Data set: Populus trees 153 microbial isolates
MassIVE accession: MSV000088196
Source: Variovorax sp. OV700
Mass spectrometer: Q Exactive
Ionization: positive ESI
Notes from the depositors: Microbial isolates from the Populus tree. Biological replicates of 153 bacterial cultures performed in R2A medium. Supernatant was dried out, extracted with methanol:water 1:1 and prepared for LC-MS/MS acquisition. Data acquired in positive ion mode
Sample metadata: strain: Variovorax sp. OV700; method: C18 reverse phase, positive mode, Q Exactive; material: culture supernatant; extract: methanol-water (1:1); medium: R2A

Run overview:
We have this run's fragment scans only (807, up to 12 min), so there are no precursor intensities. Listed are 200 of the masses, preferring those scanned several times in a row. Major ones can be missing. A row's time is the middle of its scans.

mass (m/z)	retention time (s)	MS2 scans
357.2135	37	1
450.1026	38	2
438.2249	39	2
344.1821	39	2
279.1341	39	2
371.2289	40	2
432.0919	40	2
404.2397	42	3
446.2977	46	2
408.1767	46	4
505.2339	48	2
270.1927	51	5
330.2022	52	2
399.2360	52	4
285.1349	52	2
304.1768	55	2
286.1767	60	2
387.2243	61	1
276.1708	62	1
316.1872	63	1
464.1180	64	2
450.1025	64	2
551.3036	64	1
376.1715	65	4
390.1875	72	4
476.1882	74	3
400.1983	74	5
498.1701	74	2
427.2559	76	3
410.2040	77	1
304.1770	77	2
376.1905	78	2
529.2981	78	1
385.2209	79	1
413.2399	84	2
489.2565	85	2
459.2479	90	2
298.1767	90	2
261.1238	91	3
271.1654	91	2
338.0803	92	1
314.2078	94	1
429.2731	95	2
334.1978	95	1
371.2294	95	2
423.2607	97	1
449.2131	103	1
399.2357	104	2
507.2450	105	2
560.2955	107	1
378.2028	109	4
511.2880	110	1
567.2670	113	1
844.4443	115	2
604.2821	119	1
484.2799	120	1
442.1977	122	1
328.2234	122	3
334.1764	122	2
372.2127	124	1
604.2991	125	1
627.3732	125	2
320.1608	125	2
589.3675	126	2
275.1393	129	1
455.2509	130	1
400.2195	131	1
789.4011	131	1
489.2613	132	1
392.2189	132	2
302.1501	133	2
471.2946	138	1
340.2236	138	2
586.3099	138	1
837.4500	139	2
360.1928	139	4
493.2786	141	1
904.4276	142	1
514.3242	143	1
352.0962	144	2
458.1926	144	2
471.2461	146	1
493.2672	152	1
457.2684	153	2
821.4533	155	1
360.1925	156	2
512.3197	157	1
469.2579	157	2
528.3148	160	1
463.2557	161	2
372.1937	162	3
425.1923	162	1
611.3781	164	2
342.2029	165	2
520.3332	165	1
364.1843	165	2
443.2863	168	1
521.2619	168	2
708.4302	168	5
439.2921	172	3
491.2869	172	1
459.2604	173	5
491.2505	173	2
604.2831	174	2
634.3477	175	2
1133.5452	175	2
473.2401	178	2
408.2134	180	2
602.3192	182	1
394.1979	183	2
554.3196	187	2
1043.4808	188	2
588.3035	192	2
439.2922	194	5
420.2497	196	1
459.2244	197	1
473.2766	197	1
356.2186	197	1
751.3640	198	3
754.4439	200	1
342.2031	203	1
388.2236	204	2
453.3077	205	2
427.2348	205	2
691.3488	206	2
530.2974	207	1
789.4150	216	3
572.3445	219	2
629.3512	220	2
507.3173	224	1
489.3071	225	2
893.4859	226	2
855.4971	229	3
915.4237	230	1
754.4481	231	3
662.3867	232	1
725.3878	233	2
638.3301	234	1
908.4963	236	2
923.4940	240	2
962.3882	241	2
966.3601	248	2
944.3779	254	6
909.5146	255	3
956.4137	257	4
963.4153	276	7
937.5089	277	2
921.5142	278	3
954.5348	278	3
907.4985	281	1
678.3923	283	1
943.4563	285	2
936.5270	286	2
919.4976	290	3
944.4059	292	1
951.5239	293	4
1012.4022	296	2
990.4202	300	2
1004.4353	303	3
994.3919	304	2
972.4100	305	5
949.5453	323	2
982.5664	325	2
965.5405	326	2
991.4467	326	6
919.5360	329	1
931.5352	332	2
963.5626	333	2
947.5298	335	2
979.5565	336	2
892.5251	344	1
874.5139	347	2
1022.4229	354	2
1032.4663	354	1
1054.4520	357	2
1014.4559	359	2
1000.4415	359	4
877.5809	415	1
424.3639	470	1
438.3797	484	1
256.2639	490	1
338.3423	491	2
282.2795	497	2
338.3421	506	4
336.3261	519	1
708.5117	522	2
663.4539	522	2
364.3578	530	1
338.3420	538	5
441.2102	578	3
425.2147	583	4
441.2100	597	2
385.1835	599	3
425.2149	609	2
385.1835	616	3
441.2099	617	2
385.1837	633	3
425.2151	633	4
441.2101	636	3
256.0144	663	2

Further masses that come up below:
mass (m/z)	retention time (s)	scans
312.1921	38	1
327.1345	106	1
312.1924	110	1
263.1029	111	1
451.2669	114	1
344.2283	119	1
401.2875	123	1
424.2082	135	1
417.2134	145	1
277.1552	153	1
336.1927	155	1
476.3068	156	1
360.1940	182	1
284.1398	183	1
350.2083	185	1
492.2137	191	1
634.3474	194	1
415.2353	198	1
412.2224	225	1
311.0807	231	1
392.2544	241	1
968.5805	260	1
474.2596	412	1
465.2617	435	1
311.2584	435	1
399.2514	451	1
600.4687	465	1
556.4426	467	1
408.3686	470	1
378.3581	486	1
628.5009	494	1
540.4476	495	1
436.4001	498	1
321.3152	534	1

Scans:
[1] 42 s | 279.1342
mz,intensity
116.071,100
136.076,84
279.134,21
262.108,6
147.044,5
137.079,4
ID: Putatively tyrosyl-proline (C14H18N2O4, [M+H]+): NC(Cc1ccc(O)cc1)C(=O)N1CCCC1C(=O)O Regioisomers cannot be ruled out by MS2. (Carboxylic acids and derivatives).
Peak formulas, by exact mass:
279.134 C14H19N2O4+ (precursor)
262.108 C14H16NO4+
147.044 C9H7O2+
136.076 C8H10NO+ tyrosine immonium
116.071 C5H10NO2+ from *N1CCCC1C(=O)O

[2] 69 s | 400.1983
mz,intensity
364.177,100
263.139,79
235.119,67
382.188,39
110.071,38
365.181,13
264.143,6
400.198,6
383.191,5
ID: [M+H]+ of C20H25N5O4; a weak lead is NC(Cc1cnc[nH]1)C(=O)N1CCCC1C(=O)NC(Cc1ccccc1)C(=O)O or something close to it. Class: Polypeptides.
Peak formulas, by exact mass:
400.198 C20H26N5O4+ (precursor)
382.188 C20H24N5O3+
364.177 C20H22N5O2+
263.139 C14H19N2O3+
235.119 C11H15N4O2+
110.071 C5H8N3+

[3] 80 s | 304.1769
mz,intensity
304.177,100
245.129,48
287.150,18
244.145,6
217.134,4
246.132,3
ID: [M+H]+ of C15H21N5O2; a weak lead is N=C(N)NCCCC1NC(=O)C(Cc2ccccc2)NC1=O or something close to it. Class: Carboxylic acids and derivatives.
Peak formulas, by exact mass:
304.177 C15H22N5O2+ (precursor)
287.150 C15H19N4O2+
245.129 C14H17N2O2+
244.145 C14H18N3O+
217.134 C13H17N2O+

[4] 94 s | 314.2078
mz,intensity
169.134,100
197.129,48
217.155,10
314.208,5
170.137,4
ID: Likely Pro-Val-Val, CC(C)C(NC(=O)C(NC(=O)C1CCCN1)C(C)C)C(=O)O or a close isomer (C15H27N3O4, [M+H]+). Class: Polypeptides.
Peak formulas, by exact mass:
314.208 C15H28N3O4+ (precursor)
217.155 C10H21N2O3+
197.129 C10H17N2O2+
169.134 C9H17N2O+

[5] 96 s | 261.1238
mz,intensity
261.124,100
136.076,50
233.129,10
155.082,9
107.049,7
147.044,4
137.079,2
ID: Tentative: cyclo(tyrosyl-prolyl) (C14H16N2O3, [M+H]+), O=C1C(Cc2ccc(O)cc2)N=C(O)C2CCCN12, or a close isomer. Class: Organic acids and derivatives > Carboxylic acids and derivatives.
Peak formulas, by exact mass:
261.124 C14H17N2O3+ (precursor)
233.129 C13H17N2O2+
155.082 C7H11N2O2+
147.044 C9H7O2+
136.076 C8H10NO+
107.049 C7H7O+

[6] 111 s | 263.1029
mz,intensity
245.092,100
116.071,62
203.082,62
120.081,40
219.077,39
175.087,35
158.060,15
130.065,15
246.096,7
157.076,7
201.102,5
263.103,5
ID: [M+H]+ of C13H14N2O4; a weak lead is O=C(O)CC1NC(=O)C(Cc2ccccc2)NC1=O or something close to it. Class: Carboxylic acids and derivatives.
Peak formulas, by exact mass:
263.103 C13H15N2O4+ (precursor)
245.092 C13H13N2O3+
219.077 C11H11N2O3+
203.082 C11H11N2O2+
201.102 C12H13N2O+
175.087 C10H11N2O+
158.060 C10H8NO+
157.076 C10H9N2+
130.065 C9H8N+
116.071 C5H10NO2+

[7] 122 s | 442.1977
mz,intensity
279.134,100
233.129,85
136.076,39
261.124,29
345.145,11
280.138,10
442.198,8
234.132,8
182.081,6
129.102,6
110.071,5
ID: [M+H]+ of C23H27N3O6; a weak lead is Pro-Tyr-Tyr, O=C(O)C(Cc1ccc(O)cc1)NC(=O)C(Cc1ccc(O)cc1)NC(=O)C1CCCN1 or something close to it. Class: Polypeptides.
Possible structures for C23H27N3O6 [M+H]+ (probability):
Pro-Tyr-Tyr, O=C(O)C(Cc1ccc(O)cc1)NC(=O)C(Cc1ccc(O)cc1)NC(=O)C1CCCN1, p=0.38
none of these, p=0.62
Peak formulas, by exact mass:
442.198 C23H28N3O6+ (precursor)
345.145 C18H21N2O5+
279.134 C14H19N2O4+
261.124 C14H17N2O3+
233.129 C13H17N2O2+
182.081 C9H12NO3+
136.076 C8H10NO+
110.071 C5H8N3+

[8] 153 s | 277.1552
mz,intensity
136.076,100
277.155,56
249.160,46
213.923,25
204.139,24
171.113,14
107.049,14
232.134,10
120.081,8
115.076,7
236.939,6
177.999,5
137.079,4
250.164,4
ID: [M+H]+ of C15H20N2O3; a weak lead is Cyclo(Tyr-Leu), CC(C)CC1NC(=O)C(Cc2ccc(O)cc2)NC1=O or something close to it. Class: Carboxylic acids and derivatives.
Peak formulas, by exact mass:
277.155 C15H21N2O3+ (precursor)
249.160 C14H21N2O2+
232.134 C14H18NO2+
204.139 C13H18NO+
171.113 C8H15N2O2+
136.076 C8H10NO+
115.076 C6H11O2+
107.049 C7H7O+

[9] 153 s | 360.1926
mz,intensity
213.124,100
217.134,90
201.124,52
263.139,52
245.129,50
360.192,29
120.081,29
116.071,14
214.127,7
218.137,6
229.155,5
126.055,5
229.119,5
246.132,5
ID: Likely Phe-Pro-Pro, NC(Cc1ccccc1)C(=O)N1CCCC1C(=O)N1CCCC1C(=O)O or a close isomer (C19H25N3O4, [M+H]+). Class: Polypeptides.
Peak formulas, by exact mass:
360.192 C19H26N3O4+ (precursor)
263.139 C14H19N2O3+
245.129 C14H17N2O2+
229.155 C11H21N2O3+
229.119 C10H17N2O4+
217.134 C13H17N2O+
213.124 C10H17N2O3+
201.124 C9H17N2O3+
126.055 C6H8NO2+
116.071 C5H10NO2+

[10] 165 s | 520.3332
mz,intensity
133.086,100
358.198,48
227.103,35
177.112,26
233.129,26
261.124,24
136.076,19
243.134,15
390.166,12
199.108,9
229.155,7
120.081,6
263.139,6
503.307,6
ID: Likely undecaethylene glycol, OCCOCCOCCOCCOCCOCCOCCOCCOCCOCCOCCO or a close isomer (C22H46O12, [M+NH4]+). Some main peaks are unassigned, so the spectrum may be mixed.

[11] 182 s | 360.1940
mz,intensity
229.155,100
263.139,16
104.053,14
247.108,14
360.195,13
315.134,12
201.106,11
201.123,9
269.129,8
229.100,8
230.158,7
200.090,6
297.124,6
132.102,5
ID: [M+H]+ of C16H29N3O4S; a weak lead is Met-Pro-Ile, CCC(C)C(NC(=O)C1CCCN1C(=O)C(N)CCSC)C(=O)O or something close to it.
Peak formulas, by exact mass:
360.195 C16H30N3O4S+ (precursor)
263.139 C14H19N2O3+
229.155 C11H21N2O3+
229.100 C10H17N2O2S+
201.123 C9H17N2O3+
201.106 C9H17N2OS+
132.102 C6H14NO2+
104.053 C4H10NS+

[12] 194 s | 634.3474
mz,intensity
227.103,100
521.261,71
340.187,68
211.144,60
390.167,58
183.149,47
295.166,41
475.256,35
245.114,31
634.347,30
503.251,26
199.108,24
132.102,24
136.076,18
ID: [M+H]+ of C31H47N5O9; a weak lead is CCC(C)C(NC(=O)C(Cc1ccc(O)cc1)NC(=O)C(CC(C)C)NC(=O)C1CCCN1C(=O)C(N)CCC(=O)O)C(=O)O or something close to it. Class: Polypeptides.
Peak formulas, by exact mass:
634.347 C31H48N5O9+ (precursor)
521.261 C25H37N4O8+
503.251 C25H35N4O7+
475.256 C24H35N4O6+
390.167 C19H24N3O6+
340.187 C16H26N3O5+
295.166 C15H23N2O4+
245.114 C10H17N2O5+
227.103 C10H15N2O4+
211.144 C11H19N2O2+
199.108 C9H15N2O3+
183.149 C10H19N2O+
136.076 C8H10NO+
132.102 C6H14NO2+

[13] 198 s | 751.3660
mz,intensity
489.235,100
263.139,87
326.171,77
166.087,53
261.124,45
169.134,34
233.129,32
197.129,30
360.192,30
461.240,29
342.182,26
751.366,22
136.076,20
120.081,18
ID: Likely CC(C)C(NC(=O)C1CCCN1C(=O)C(N)Cc1ccc(O)cc1)C(=O)NC(CCC(=O)O)C(=O)N1CCCC1C(=O)NC(Cc1ccccc1)C(=O)O or a close isomer (C38H50N6O10, [M+H]+). Class: Carboxylic acids and derivatives.
Peak formulas, by exact mass:
751.366 C38H51N6O10+ (precursor)
489.235 C24H33N4O7+
360.192 C19H26N3O4+
342.182 C19H24N3O3+
326.171 C15H24N3O5+
263.139 C14H19N2O3+
261.124 C14H17N2O3+
233.129 C13H17N2O2+
197.129 C10H17N2O2+
169.134 C9H17N2O+
166.087 C9H12NO2+
136.076 C8H10NO+

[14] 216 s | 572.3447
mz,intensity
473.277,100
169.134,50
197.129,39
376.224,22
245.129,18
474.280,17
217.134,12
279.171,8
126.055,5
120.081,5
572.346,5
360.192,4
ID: [M+H]+ of C30H45N5O6; a weak lead is CC(C)CC(NC(=O)C(Cc1ccccc1)NC(=O)C1CCCN1C(=O)C1CCCN1C(=O)C(N)C(C)C)C(=O)O or something close to it. Class: Polypeptides.
Peak formulas, by exact mass:
572.346 C30H46N5O6+ (precursor)
473.277 C25H37N4O5+
376.224 C20H30N3O4+
360.192 C19H26N3O4+
279.171 C15H23N2O3+
245.129 C14H17N2O2+
217.134 C13H17N2O+
197.129 C10H17N2O2+
169.134 C9H17N2O+
126.055 C6H8NO2+

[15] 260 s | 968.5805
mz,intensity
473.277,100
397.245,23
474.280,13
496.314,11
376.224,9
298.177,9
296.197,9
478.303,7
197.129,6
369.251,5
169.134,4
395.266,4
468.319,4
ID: [M+H]+ of C49H77N9O11; a weak lead is CC(C)CC(NC(=O)C(Cc1ccccc1)NC(=O)C1CCCN1C(=O)C1CCCN1C(=O)C(NC(=O)C(NC(=O)C(NC(=O)C1CCCN1C(=O)C(N)C(C)O)C(C)C)C(C)C)C(C)C)C(=O)O or something close to it. Class: Polypeptides.
Possible structures for C49H77N9O11 [M+H]+ (probability):
CC(C)CC(NC(=O)C(Cc1ccccc1)NC(=O)C1CCCN1C(=O)C1CCCN1C(=O)C(NC(=O)C(NC(=O)C(NC(=O)C1CCCN1C(=O)C(N)C(C)O)C(C)C)C(C)C)C(C)C)C(=O)O, p=0.38
none of these, p=0.62
Peak formulas, by exact mass:
296.197 C15H26N3O3+
197.129 C10H17N2O2+
169.134 C9H17N2O+

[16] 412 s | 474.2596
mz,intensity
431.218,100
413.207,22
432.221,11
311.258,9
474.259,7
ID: A weak lead: LPE 16:1, C21H42NO7P, [M+Na]+.
Peak formulas, by exact mass:
474.259 C21H42NNaO7P+ (precursor)
431.218 C19H37NaO7P+
413.207 C19H35NaO6P+
311.258 C19H35O3+

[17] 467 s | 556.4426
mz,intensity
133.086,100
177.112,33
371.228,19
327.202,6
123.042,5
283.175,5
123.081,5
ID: [M+NH4]+ of C28H58O9; a weak lead is Octaethylene glycol monododecyl ether, CCCCCCCCCCCCOCCOCCOCCOCCOCCOCCOCCOCCO or something close to it. Class: Organooxygen compounds.
Peak formulas, by exact mass:
371.228 C16H35O9+
327.202 C14H31O8+
283.175 C12H27O7+
177.112 C8H17O4+
133.086 C6H13O3+
123.081 C8H11O+

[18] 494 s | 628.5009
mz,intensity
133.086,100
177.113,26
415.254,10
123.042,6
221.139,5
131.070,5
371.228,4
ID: [M+NH4]+ of C32H66O10; a weak lead is CCCCCCCCCCCCCCOCCOCCOCCOCCOCCOCCOCCOCCOCCO or something close to it. Class: Organooxygen compounds.
Peak formulas, by exact mass:
415.254 C18H39O10+
371.228 C16H35O9+
221.139 C10H21O5+
177.113 C8H17O4+
133.086 C6H13O3+
131.070 C6H11O3+

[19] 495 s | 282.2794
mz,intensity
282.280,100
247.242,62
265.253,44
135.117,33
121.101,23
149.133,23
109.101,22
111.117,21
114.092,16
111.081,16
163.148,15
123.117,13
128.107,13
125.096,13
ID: A weak lead: FA 18:1 amide, C18H35NO, [M+H]+.
Peak formulas, by exact mass:
282.280 C18H36NO+ (precursor)
265.253 C18H33O+
247.242 C18H31+
149.133 C11H17+
135.117 C10H15+
128.107 C7H14NO+
125.096 C8H13O+
123.117 C9H15+
121.101 C9H13+
114.092 C6H12NO+
111.117 C8H15+
111.081 C7H11O+
109.101 C8H13+

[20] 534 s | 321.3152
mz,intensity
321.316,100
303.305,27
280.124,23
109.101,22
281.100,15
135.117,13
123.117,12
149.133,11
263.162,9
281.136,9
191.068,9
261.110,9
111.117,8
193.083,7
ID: A weak lead: FA 22:1, C22H42O2, [M+H-H2O]+.

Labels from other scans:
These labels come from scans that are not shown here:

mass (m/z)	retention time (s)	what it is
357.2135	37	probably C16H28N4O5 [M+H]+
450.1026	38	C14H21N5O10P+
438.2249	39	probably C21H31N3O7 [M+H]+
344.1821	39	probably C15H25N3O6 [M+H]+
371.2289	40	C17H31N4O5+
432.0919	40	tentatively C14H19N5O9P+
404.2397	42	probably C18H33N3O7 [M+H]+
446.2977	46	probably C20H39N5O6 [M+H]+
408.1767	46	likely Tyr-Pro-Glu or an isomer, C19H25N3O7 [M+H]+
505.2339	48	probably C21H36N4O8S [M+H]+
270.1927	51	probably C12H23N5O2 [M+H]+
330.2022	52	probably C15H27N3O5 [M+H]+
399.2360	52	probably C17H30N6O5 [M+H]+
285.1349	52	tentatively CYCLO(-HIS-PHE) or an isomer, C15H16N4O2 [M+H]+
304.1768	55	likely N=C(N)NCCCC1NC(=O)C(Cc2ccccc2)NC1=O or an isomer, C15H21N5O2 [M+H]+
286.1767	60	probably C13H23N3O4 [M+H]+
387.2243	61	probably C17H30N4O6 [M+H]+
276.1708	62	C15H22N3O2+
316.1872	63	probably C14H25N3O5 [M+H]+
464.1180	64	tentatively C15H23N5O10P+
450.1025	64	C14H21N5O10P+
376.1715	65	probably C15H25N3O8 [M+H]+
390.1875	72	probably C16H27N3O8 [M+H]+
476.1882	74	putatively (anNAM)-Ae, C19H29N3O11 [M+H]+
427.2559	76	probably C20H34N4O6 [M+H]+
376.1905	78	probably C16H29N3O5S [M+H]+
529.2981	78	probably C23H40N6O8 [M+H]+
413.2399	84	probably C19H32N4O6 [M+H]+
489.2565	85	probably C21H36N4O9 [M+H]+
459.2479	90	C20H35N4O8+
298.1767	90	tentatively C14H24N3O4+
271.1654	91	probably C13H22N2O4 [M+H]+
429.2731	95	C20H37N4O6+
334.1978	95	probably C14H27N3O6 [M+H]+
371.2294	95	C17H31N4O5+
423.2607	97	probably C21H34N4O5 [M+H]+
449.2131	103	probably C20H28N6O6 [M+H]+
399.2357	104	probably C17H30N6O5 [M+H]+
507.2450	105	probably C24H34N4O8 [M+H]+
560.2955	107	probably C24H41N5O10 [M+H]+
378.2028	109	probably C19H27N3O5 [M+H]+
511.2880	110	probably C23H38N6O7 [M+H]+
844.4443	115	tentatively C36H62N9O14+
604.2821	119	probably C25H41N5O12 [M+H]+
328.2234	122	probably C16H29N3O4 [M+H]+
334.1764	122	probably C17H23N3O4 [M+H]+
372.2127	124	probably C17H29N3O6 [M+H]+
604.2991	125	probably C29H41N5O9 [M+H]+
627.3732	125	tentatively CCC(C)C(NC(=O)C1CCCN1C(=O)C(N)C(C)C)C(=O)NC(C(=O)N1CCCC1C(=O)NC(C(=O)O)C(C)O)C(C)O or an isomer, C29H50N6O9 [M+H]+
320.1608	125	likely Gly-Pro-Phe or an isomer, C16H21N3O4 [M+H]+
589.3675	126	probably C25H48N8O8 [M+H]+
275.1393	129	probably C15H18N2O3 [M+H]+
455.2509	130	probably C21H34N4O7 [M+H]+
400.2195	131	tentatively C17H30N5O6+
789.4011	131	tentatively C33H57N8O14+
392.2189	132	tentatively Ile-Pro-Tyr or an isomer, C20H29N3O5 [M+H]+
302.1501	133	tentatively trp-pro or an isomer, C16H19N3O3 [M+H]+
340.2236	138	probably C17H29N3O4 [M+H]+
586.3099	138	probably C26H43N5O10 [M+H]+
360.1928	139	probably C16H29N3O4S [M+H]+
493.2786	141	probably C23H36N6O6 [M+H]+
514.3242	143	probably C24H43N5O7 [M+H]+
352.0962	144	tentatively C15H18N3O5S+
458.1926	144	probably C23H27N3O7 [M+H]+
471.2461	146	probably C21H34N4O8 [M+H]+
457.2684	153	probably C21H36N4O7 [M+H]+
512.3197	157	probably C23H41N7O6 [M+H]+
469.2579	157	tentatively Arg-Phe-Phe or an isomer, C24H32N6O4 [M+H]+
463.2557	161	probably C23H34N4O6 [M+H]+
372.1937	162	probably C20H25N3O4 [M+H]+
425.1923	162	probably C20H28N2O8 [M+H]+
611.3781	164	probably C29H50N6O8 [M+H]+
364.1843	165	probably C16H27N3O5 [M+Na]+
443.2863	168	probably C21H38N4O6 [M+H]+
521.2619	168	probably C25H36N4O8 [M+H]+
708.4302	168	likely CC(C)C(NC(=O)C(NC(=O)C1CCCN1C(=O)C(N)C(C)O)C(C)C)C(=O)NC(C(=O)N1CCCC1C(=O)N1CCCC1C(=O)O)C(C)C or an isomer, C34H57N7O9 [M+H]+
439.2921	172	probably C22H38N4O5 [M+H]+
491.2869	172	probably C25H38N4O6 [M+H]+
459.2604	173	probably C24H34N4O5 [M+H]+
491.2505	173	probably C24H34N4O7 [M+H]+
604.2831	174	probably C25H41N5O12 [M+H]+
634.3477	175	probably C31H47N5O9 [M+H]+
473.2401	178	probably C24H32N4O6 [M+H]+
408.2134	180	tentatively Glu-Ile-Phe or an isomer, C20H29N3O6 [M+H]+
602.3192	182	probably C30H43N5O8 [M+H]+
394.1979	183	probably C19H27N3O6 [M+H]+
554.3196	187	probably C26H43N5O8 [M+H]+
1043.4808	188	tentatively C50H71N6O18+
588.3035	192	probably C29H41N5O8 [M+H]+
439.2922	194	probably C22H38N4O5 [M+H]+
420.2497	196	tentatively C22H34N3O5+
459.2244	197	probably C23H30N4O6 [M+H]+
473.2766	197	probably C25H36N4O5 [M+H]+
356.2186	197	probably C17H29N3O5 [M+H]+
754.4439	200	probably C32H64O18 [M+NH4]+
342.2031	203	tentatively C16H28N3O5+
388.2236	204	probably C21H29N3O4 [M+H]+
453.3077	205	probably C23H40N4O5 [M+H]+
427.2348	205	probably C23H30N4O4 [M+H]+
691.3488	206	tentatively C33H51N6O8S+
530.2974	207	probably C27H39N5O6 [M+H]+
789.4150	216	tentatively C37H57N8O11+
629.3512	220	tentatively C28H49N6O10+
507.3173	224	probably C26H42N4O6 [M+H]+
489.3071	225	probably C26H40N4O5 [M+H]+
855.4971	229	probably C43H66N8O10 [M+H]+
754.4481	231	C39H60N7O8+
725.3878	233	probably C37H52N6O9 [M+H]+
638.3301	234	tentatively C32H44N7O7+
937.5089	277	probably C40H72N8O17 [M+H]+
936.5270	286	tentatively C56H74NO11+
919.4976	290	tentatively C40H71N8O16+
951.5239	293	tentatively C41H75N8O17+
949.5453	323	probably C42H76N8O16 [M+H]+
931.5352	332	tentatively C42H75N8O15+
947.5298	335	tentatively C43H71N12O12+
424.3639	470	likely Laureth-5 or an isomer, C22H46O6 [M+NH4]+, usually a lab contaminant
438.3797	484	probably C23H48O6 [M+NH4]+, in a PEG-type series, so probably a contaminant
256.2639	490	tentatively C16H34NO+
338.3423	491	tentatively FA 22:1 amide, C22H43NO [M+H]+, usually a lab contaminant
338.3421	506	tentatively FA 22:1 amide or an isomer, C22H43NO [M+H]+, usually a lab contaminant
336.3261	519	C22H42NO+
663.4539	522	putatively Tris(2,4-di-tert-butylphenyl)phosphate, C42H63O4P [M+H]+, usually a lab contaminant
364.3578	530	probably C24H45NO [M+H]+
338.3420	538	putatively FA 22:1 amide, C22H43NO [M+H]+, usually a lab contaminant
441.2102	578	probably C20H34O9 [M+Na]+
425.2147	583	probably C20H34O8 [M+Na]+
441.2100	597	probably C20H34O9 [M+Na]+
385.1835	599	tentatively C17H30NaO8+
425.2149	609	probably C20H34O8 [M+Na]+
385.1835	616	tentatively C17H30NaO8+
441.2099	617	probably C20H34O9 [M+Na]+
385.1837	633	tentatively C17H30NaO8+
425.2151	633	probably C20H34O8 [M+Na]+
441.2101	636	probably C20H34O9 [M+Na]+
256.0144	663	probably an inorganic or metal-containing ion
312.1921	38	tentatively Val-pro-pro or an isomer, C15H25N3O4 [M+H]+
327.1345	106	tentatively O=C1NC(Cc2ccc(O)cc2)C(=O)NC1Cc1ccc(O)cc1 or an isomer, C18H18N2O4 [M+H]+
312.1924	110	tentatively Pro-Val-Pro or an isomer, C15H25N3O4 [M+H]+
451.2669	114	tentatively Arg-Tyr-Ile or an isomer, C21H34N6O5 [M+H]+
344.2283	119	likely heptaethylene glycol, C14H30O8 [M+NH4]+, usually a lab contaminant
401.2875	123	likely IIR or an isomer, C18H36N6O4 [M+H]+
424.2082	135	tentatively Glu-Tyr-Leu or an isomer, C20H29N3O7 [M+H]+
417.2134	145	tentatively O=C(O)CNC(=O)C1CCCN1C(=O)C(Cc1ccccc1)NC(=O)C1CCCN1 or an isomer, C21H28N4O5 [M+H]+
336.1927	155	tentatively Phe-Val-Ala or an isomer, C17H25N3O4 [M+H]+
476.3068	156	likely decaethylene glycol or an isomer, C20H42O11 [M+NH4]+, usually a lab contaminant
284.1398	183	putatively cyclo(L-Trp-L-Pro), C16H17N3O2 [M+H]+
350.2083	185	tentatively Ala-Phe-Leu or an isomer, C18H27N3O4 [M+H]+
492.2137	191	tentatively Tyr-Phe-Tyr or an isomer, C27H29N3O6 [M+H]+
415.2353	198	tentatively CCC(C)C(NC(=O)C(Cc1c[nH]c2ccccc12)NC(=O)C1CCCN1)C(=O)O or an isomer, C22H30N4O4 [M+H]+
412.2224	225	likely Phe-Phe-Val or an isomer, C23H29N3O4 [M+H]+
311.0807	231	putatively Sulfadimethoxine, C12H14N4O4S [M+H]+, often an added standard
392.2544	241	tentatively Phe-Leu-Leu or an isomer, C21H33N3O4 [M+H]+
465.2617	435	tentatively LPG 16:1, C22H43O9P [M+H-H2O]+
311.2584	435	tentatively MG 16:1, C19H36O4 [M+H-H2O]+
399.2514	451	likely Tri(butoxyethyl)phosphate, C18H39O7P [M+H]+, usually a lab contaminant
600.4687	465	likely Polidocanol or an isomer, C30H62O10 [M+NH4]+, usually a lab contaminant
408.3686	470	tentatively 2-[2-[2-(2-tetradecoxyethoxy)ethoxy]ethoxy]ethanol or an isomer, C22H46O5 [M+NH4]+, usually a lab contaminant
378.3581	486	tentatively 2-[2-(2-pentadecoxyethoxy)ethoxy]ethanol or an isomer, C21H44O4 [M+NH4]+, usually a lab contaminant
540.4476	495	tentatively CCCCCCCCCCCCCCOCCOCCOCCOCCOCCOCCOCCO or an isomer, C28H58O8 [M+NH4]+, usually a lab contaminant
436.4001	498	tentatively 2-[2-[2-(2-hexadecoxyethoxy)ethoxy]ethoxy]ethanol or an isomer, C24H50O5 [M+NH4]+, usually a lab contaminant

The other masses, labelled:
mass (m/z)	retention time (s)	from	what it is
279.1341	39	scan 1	putatively tyrosyl-proline, C14H18N2O4 [M+H]+
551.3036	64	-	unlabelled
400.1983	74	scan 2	tentatively NC(Cc1cnc[nH]1)C(=O)N1CCCC1C(=O)NC(Cc1ccccc1)C(=O)O or an isomer, C20H25N5O4 [M+H]+
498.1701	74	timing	probably [M+Na]+ of the molecule that gives 476.1882 (putatively (anNAM)-Ae)
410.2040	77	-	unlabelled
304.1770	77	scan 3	tentatively N=C(N)NCCCC1NC(=O)C(Cc2ccccc2)NC1=O or an isomer, C15H21N5O2 [M+H]+
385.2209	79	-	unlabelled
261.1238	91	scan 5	tentatively cyclo(tyrosyl-prolyl) or an isomer, C14H16N2O3 [M+H]+
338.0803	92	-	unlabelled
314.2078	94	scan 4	likely Pro-Val-Val or an isomer, C15H27N3O4 [M+H]+
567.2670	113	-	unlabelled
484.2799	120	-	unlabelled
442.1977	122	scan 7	tentatively Pro-Tyr-Tyr or an isomer, C23H27N3O6 [M+H]+
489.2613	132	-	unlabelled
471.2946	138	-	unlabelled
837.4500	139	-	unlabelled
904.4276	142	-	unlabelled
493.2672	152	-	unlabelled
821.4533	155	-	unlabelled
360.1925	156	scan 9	likely Phe-Pro-Pro or an isomer, C19H25N3O4 [M+H]+
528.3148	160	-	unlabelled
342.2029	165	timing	probably [M+H]+ of the molecule that gives 364.1843 (C16H27N3O5)
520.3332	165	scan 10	likely undecaethylene glycol or an isomer, C22H46O12 [M+NH4]+ (the spectrum may be mixed), usually a lab contaminant
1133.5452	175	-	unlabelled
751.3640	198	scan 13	likely CC(C)C(NC(=O)C1CCCN1C(=O)C(N)Cc1ccc(O)cc1)C(=O)NC(CCC(=O)O)C(=O)N1CCCC1C(=O)NC(Cc1ccccc1)C(=O)O or an isomer, C38H50N6O10 [M+H]+
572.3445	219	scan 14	tentatively CC(C)CC(NC(=O)C(Cc1ccccc1)NC(=O)C1CCCN1C(=O)C1CCCN1C(=O)C(N)C(C)C)C(=O)O or an isomer, C30H45N5O6 [M+H]+
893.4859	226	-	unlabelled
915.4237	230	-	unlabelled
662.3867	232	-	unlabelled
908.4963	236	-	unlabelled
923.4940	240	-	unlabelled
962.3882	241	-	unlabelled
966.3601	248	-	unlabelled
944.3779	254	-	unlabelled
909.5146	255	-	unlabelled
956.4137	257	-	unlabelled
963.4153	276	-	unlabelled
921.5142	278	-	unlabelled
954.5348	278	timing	probably [M+NH4]+ of the molecule that gives 937.5089 (C40H72N8O17)
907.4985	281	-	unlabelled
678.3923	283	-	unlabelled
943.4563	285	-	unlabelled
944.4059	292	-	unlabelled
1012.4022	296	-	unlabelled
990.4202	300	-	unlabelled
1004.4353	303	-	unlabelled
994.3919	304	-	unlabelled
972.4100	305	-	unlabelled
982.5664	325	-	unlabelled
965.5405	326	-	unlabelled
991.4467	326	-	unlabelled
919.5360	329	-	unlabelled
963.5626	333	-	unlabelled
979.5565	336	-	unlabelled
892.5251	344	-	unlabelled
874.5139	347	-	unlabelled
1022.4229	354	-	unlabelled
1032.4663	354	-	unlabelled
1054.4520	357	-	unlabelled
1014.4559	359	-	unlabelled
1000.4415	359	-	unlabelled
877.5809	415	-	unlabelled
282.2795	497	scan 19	tentatively FA 18:1 amide, C18H35NO [M+H]+, usually a lab contaminant
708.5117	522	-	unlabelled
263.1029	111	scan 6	tentatively O=C(O)CC1NC(=O)C(Cc2ccccc2)NC1=O or an isomer, C13H14N2O4 [M+H]+
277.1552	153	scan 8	tentatively Cyclo(Tyr-Leu) or an isomer, C15H20N2O3 [M+H]+
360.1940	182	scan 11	tentatively Met-Pro-Ile or an isomer, C16H29N3O4S [M+H]+
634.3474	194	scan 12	tentatively CCC(C)C(NC(=O)C(Cc1ccc(O)cc1)NC(=O)C(CC(C)C)NC(=O)C1CCCN1C(=O)C(N)CCC(=O)O)C(=O)O or an isomer, C31H47N5O9 [M+H]+
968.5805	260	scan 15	tentatively CC(C)CC(NC(=O)C(Cc1ccccc1)NC(=O)C1CCCN1C(=O)C1CCCN1C(=O)C(NC(=O)C(NC(=O)C(NC(=O)C1CCCN1C(=O)C(N)C(C)O)C(C)C)C(C)C)C(C)C)C(=O)O or an isomer, C49H77N9O11 [M+H]+
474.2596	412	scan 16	tentatively LPE 16:1, C21H42NO7P [M+Na]+
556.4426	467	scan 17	tentatively Octaethylene glycol monododecyl ether or an isomer, C28H58O9 [M+NH4]+, usually a lab contaminant
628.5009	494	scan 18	tentatively CCCCCCCCCCCCCCOCCOCCOCCOCCOCCOCCOCCOCCOCCO or an isomer, C32H66O10 [M+NH4]+, usually a lab contaminant
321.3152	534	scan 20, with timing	tentatively FA 22:1, C22H42O2 [M+H-H2O]+, though it may just be [M+H-NH3]+ of the molecule that gives 338.3420 (putatively FA 22:1 amide), usually a lab contaminant

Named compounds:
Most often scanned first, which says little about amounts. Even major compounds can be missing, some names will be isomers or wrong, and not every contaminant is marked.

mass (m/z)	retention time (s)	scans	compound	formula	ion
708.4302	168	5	likely CC(C)C(NC(=O)C(NC(=O)C1CCCN1C(=O)C(N)C(C)O)C(C)C)C(=O)NC(C(=O)N1CCCC1C(=O)N1CCCC1C(=O)O)C(C)C or an isomer	C34H57N7O9	[M+H]+
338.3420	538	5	putatively FA 22:1 amide, usually a lab contaminant	C22H43NO	[M+H]+
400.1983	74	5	tentatively NC(Cc1cnc[nH]1)C(=O)N1CCCC1C(=O)NC(Cc1ccccc1)C(=O)O or an isomer	C20H25N5O4	[M+H]+
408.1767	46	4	likely Tyr-Pro-Glu or an isomer	C19H25N3O7	[M+H]+
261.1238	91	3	tentatively cyclo(tyrosyl-prolyl) or an isomer	C14H16N2O3	[M+H]+
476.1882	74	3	putatively (anNAM)-Ae	C19H29N3O11	[M+H]+
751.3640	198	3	likely CC(C)C(NC(=O)C1CCCN1C(=O)C(N)Cc1ccc(O)cc1)C(=O)NC(CCC(=O)O)C(=O)N1CCCC1C(=O)NC(Cc1ccccc1)C(=O)O or an isomer	C38H50N6O10	[M+H]+
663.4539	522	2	putatively Tris(2,4-di-tert-butylphenyl)phosphate, usually a lab contaminant	C42H63O4P	[M+H]+
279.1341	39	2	putatively tyrosyl-proline	C14H18N2O4	[M+H]+
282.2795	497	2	tentatively FA 18:1 amide, usually a lab contaminant	C18H35NO	[M+H]+
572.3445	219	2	tentatively CC(C)CC(NC(=O)C(Cc1ccccc1)NC(=O)C1CCCN1C(=O)C1CCCN1C(=O)C(N)C(C)C)C(=O)O or an isomer	C30H45N5O6	[M+H]+
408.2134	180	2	tentatively Glu-Ile-Phe or an isomer	C20H29N3O6	[M+H]+
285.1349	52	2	tentatively CYCLO(-HIS-PHE) or an isomer	C15H16N4O2	[M+H]+
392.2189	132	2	tentatively Ile-Pro-Tyr or an isomer	C20H29N3O5	[M+H]+
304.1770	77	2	tentatively N=C(N)NCCCC1NC(=O)C(Cc2ccccc2)NC1=O or an isomer	C15H21N5O2	[M+H]+
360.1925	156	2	likely Phe-Pro-Pro or an isomer	C19H25N3O4	[M+H]+
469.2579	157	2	tentatively Arg-Phe-Phe or an isomer	C24H32N6O4	[M+H]+
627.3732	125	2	tentatively CCC(C)C(NC(=O)C1CCCN1C(=O)C(N)C(C)C)C(=O)NC(C(=O)N1CCCC1C(=O)NC(C(=O)O)C(C)O)C(C)O or an isomer	C29H50N6O9	[M+H]+
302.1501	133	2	tentatively trp-pro or an isomer	C16H19N3O3	[M+H]+
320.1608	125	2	likely Gly-Pro-Phe or an isomer	C16H21N3O4	[M+H]+
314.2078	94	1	likely Pro-Val-Val or an isomer	C15H27N3O4	[M+H]+
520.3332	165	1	likely undecaethylene glycol or an isomer (the spectrum may be mixed), usually a lab contaminant	C22H46O12	[M+NH4]+
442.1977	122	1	tentatively Pro-Tyr-Tyr or an isomer	C23H27N3O6	[M+H]+
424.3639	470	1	likely Laureth-5 or an isomer, usually a lab contaminant	C22H46O6	[M+NH4]+
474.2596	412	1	tentatively LPE 16:1	C21H42NO7P	[M+Na]+
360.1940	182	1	tentatively Met-Pro-Ile or an isomer	C16H29N3O4S	[M+H]+
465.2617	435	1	tentatively LPG 16:1	C22H43O9P	[M+H-H2O]+
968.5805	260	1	tentatively CC(C)CC(NC(=O)C(Cc1ccccc1)NC(=O)C1CCCN1C(=O)C1CCCN1C(=O)C(NC(=O)C(NC(=O)C(NC(=O)C1CCCN1C(=O)C(N)C(C)O)C(C)C)C(C)C)C(C)C)C(=O)O or an isomer	C49H77N9O11	[M+H]+
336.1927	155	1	tentatively Phe-Val-Ala or an isomer	C17H25N3O4	[M+H]+
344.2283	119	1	likely heptaethylene glycol, usually a lab contaminant	C14H30O8	[M+NH4]+
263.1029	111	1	tentatively O=C(O)CC1NC(=O)C(Cc2ccccc2)NC1=O or an isomer	C13H14N2O4	[M+H]+
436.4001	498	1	tentatively 2-[2-[2-(2-hexadecoxyethoxy)ethoxy]ethoxy]ethanol or an isomer, usually a lab contaminant	C24H50O5	[M+NH4]+
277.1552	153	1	tentatively Cyclo(Tyr-Leu) or an isomer	C15H20N2O3	[M+H]+
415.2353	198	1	tentatively CCC(C)C(NC(=O)C(Cc1c[nH]c2ccccc12)NC(=O)C1CCCN1)C(=O)O or an isomer	C22H30N4O4	[M+H]+
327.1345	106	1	tentatively O=C1NC(Cc2ccc(O)cc2)C(=O)NC1Cc1ccc(O)cc1 or an isomer	C18H18N2O4	[M+H]+
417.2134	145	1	tentatively O=C(O)CNC(=O)C1CCCN1C(=O)C(Cc1ccccc1)NC(=O)C1CCCN1 or an isomer	C21H28N4O5	[M+H]+
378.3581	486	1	tentatively 2-[2-(2-pentadecoxyethoxy)ethoxy]ethanol or an isomer, usually a lab contaminant	C21H44O4	[M+NH4]+
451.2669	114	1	tentatively Arg-Tyr-Ile or an isomer	C21H34N6O5	[M+H]+
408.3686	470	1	tentatively 2-[2-[2-(2-tetradecoxyethoxy)ethoxy]ethoxy]ethanol or an isomer, usually a lab contaminant	C22H46O5	[M+NH4]+
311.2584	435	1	tentatively MG 16:1	C19H36O4	[M+H-H2O]+
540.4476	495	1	tentatively CCCCCCCCCCCCCCOCCOCCOCCOCCOCCOCCOCCO or an isomer, usually a lab contaminant	C28H58O8	[M+NH4]+
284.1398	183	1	putatively cyclo(L-Trp-L-Pro)	C16H17N3O2	[M+H]+
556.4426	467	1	tentatively Octaethylene glycol monododecyl ether or an isomer, usually a lab contaminant	C28H58O9	[M+NH4]+
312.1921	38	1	tentatively Val-pro-pro or an isomer	C15H25N3O4	[M+H]+
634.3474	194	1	tentatively CCC(C)C(NC(=O)C(Cc1ccc(O)cc1)NC(=O)C(CC(C)C)NC(=O)C1CCCN1C(=O)C(N)CCC(=O)O)C(=O)O or an isomer	C31H47N5O9	[M+H]+
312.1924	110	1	tentatively Pro-Val-Pro or an isomer	C15H25N3O4	[M+H]+
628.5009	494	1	tentatively CCCCCCCCCCCCCCOCCOCCOCCOCCOCCOCCOCCOCCOCCO or an isomer, usually a lab contaminant	C32H66O10	[M+NH4]+
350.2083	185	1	tentatively Ala-Phe-Leu or an isomer	C18H27N3O4	[M+H]+
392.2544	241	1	tentatively Phe-Leu-Leu or an isomer	C21H33N3O4	[M+H]+
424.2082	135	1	tentatively Glu-Tyr-Leu or an isomer	C20H29N3O7	[M+H]+
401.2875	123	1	likely IIR or an isomer	C18H36N6O4	[M+H]+
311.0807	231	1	putatively Sulfadimethoxine, often an added standard	C12H14N4O4S	[M+H]+
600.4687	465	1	likely Polidocanol or an isomer, usually a lab contaminant	C30H62O10	[M+NH4]+
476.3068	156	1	likely decaethylene glycol or an isomer, usually a lab contaminant	C20H42O11	[M+NH4]+
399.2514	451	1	likely Tri(butoxyethyl)phosphate, usually a lab contaminant	C18H39O7P	[M+H]+
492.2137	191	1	tentatively Tyr-Phe-Tyr or an isomer	C27H29N3O6	[M+H]+
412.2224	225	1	likely Phe-Phe-Val or an isomer	C23H29N3O4	[M+H]+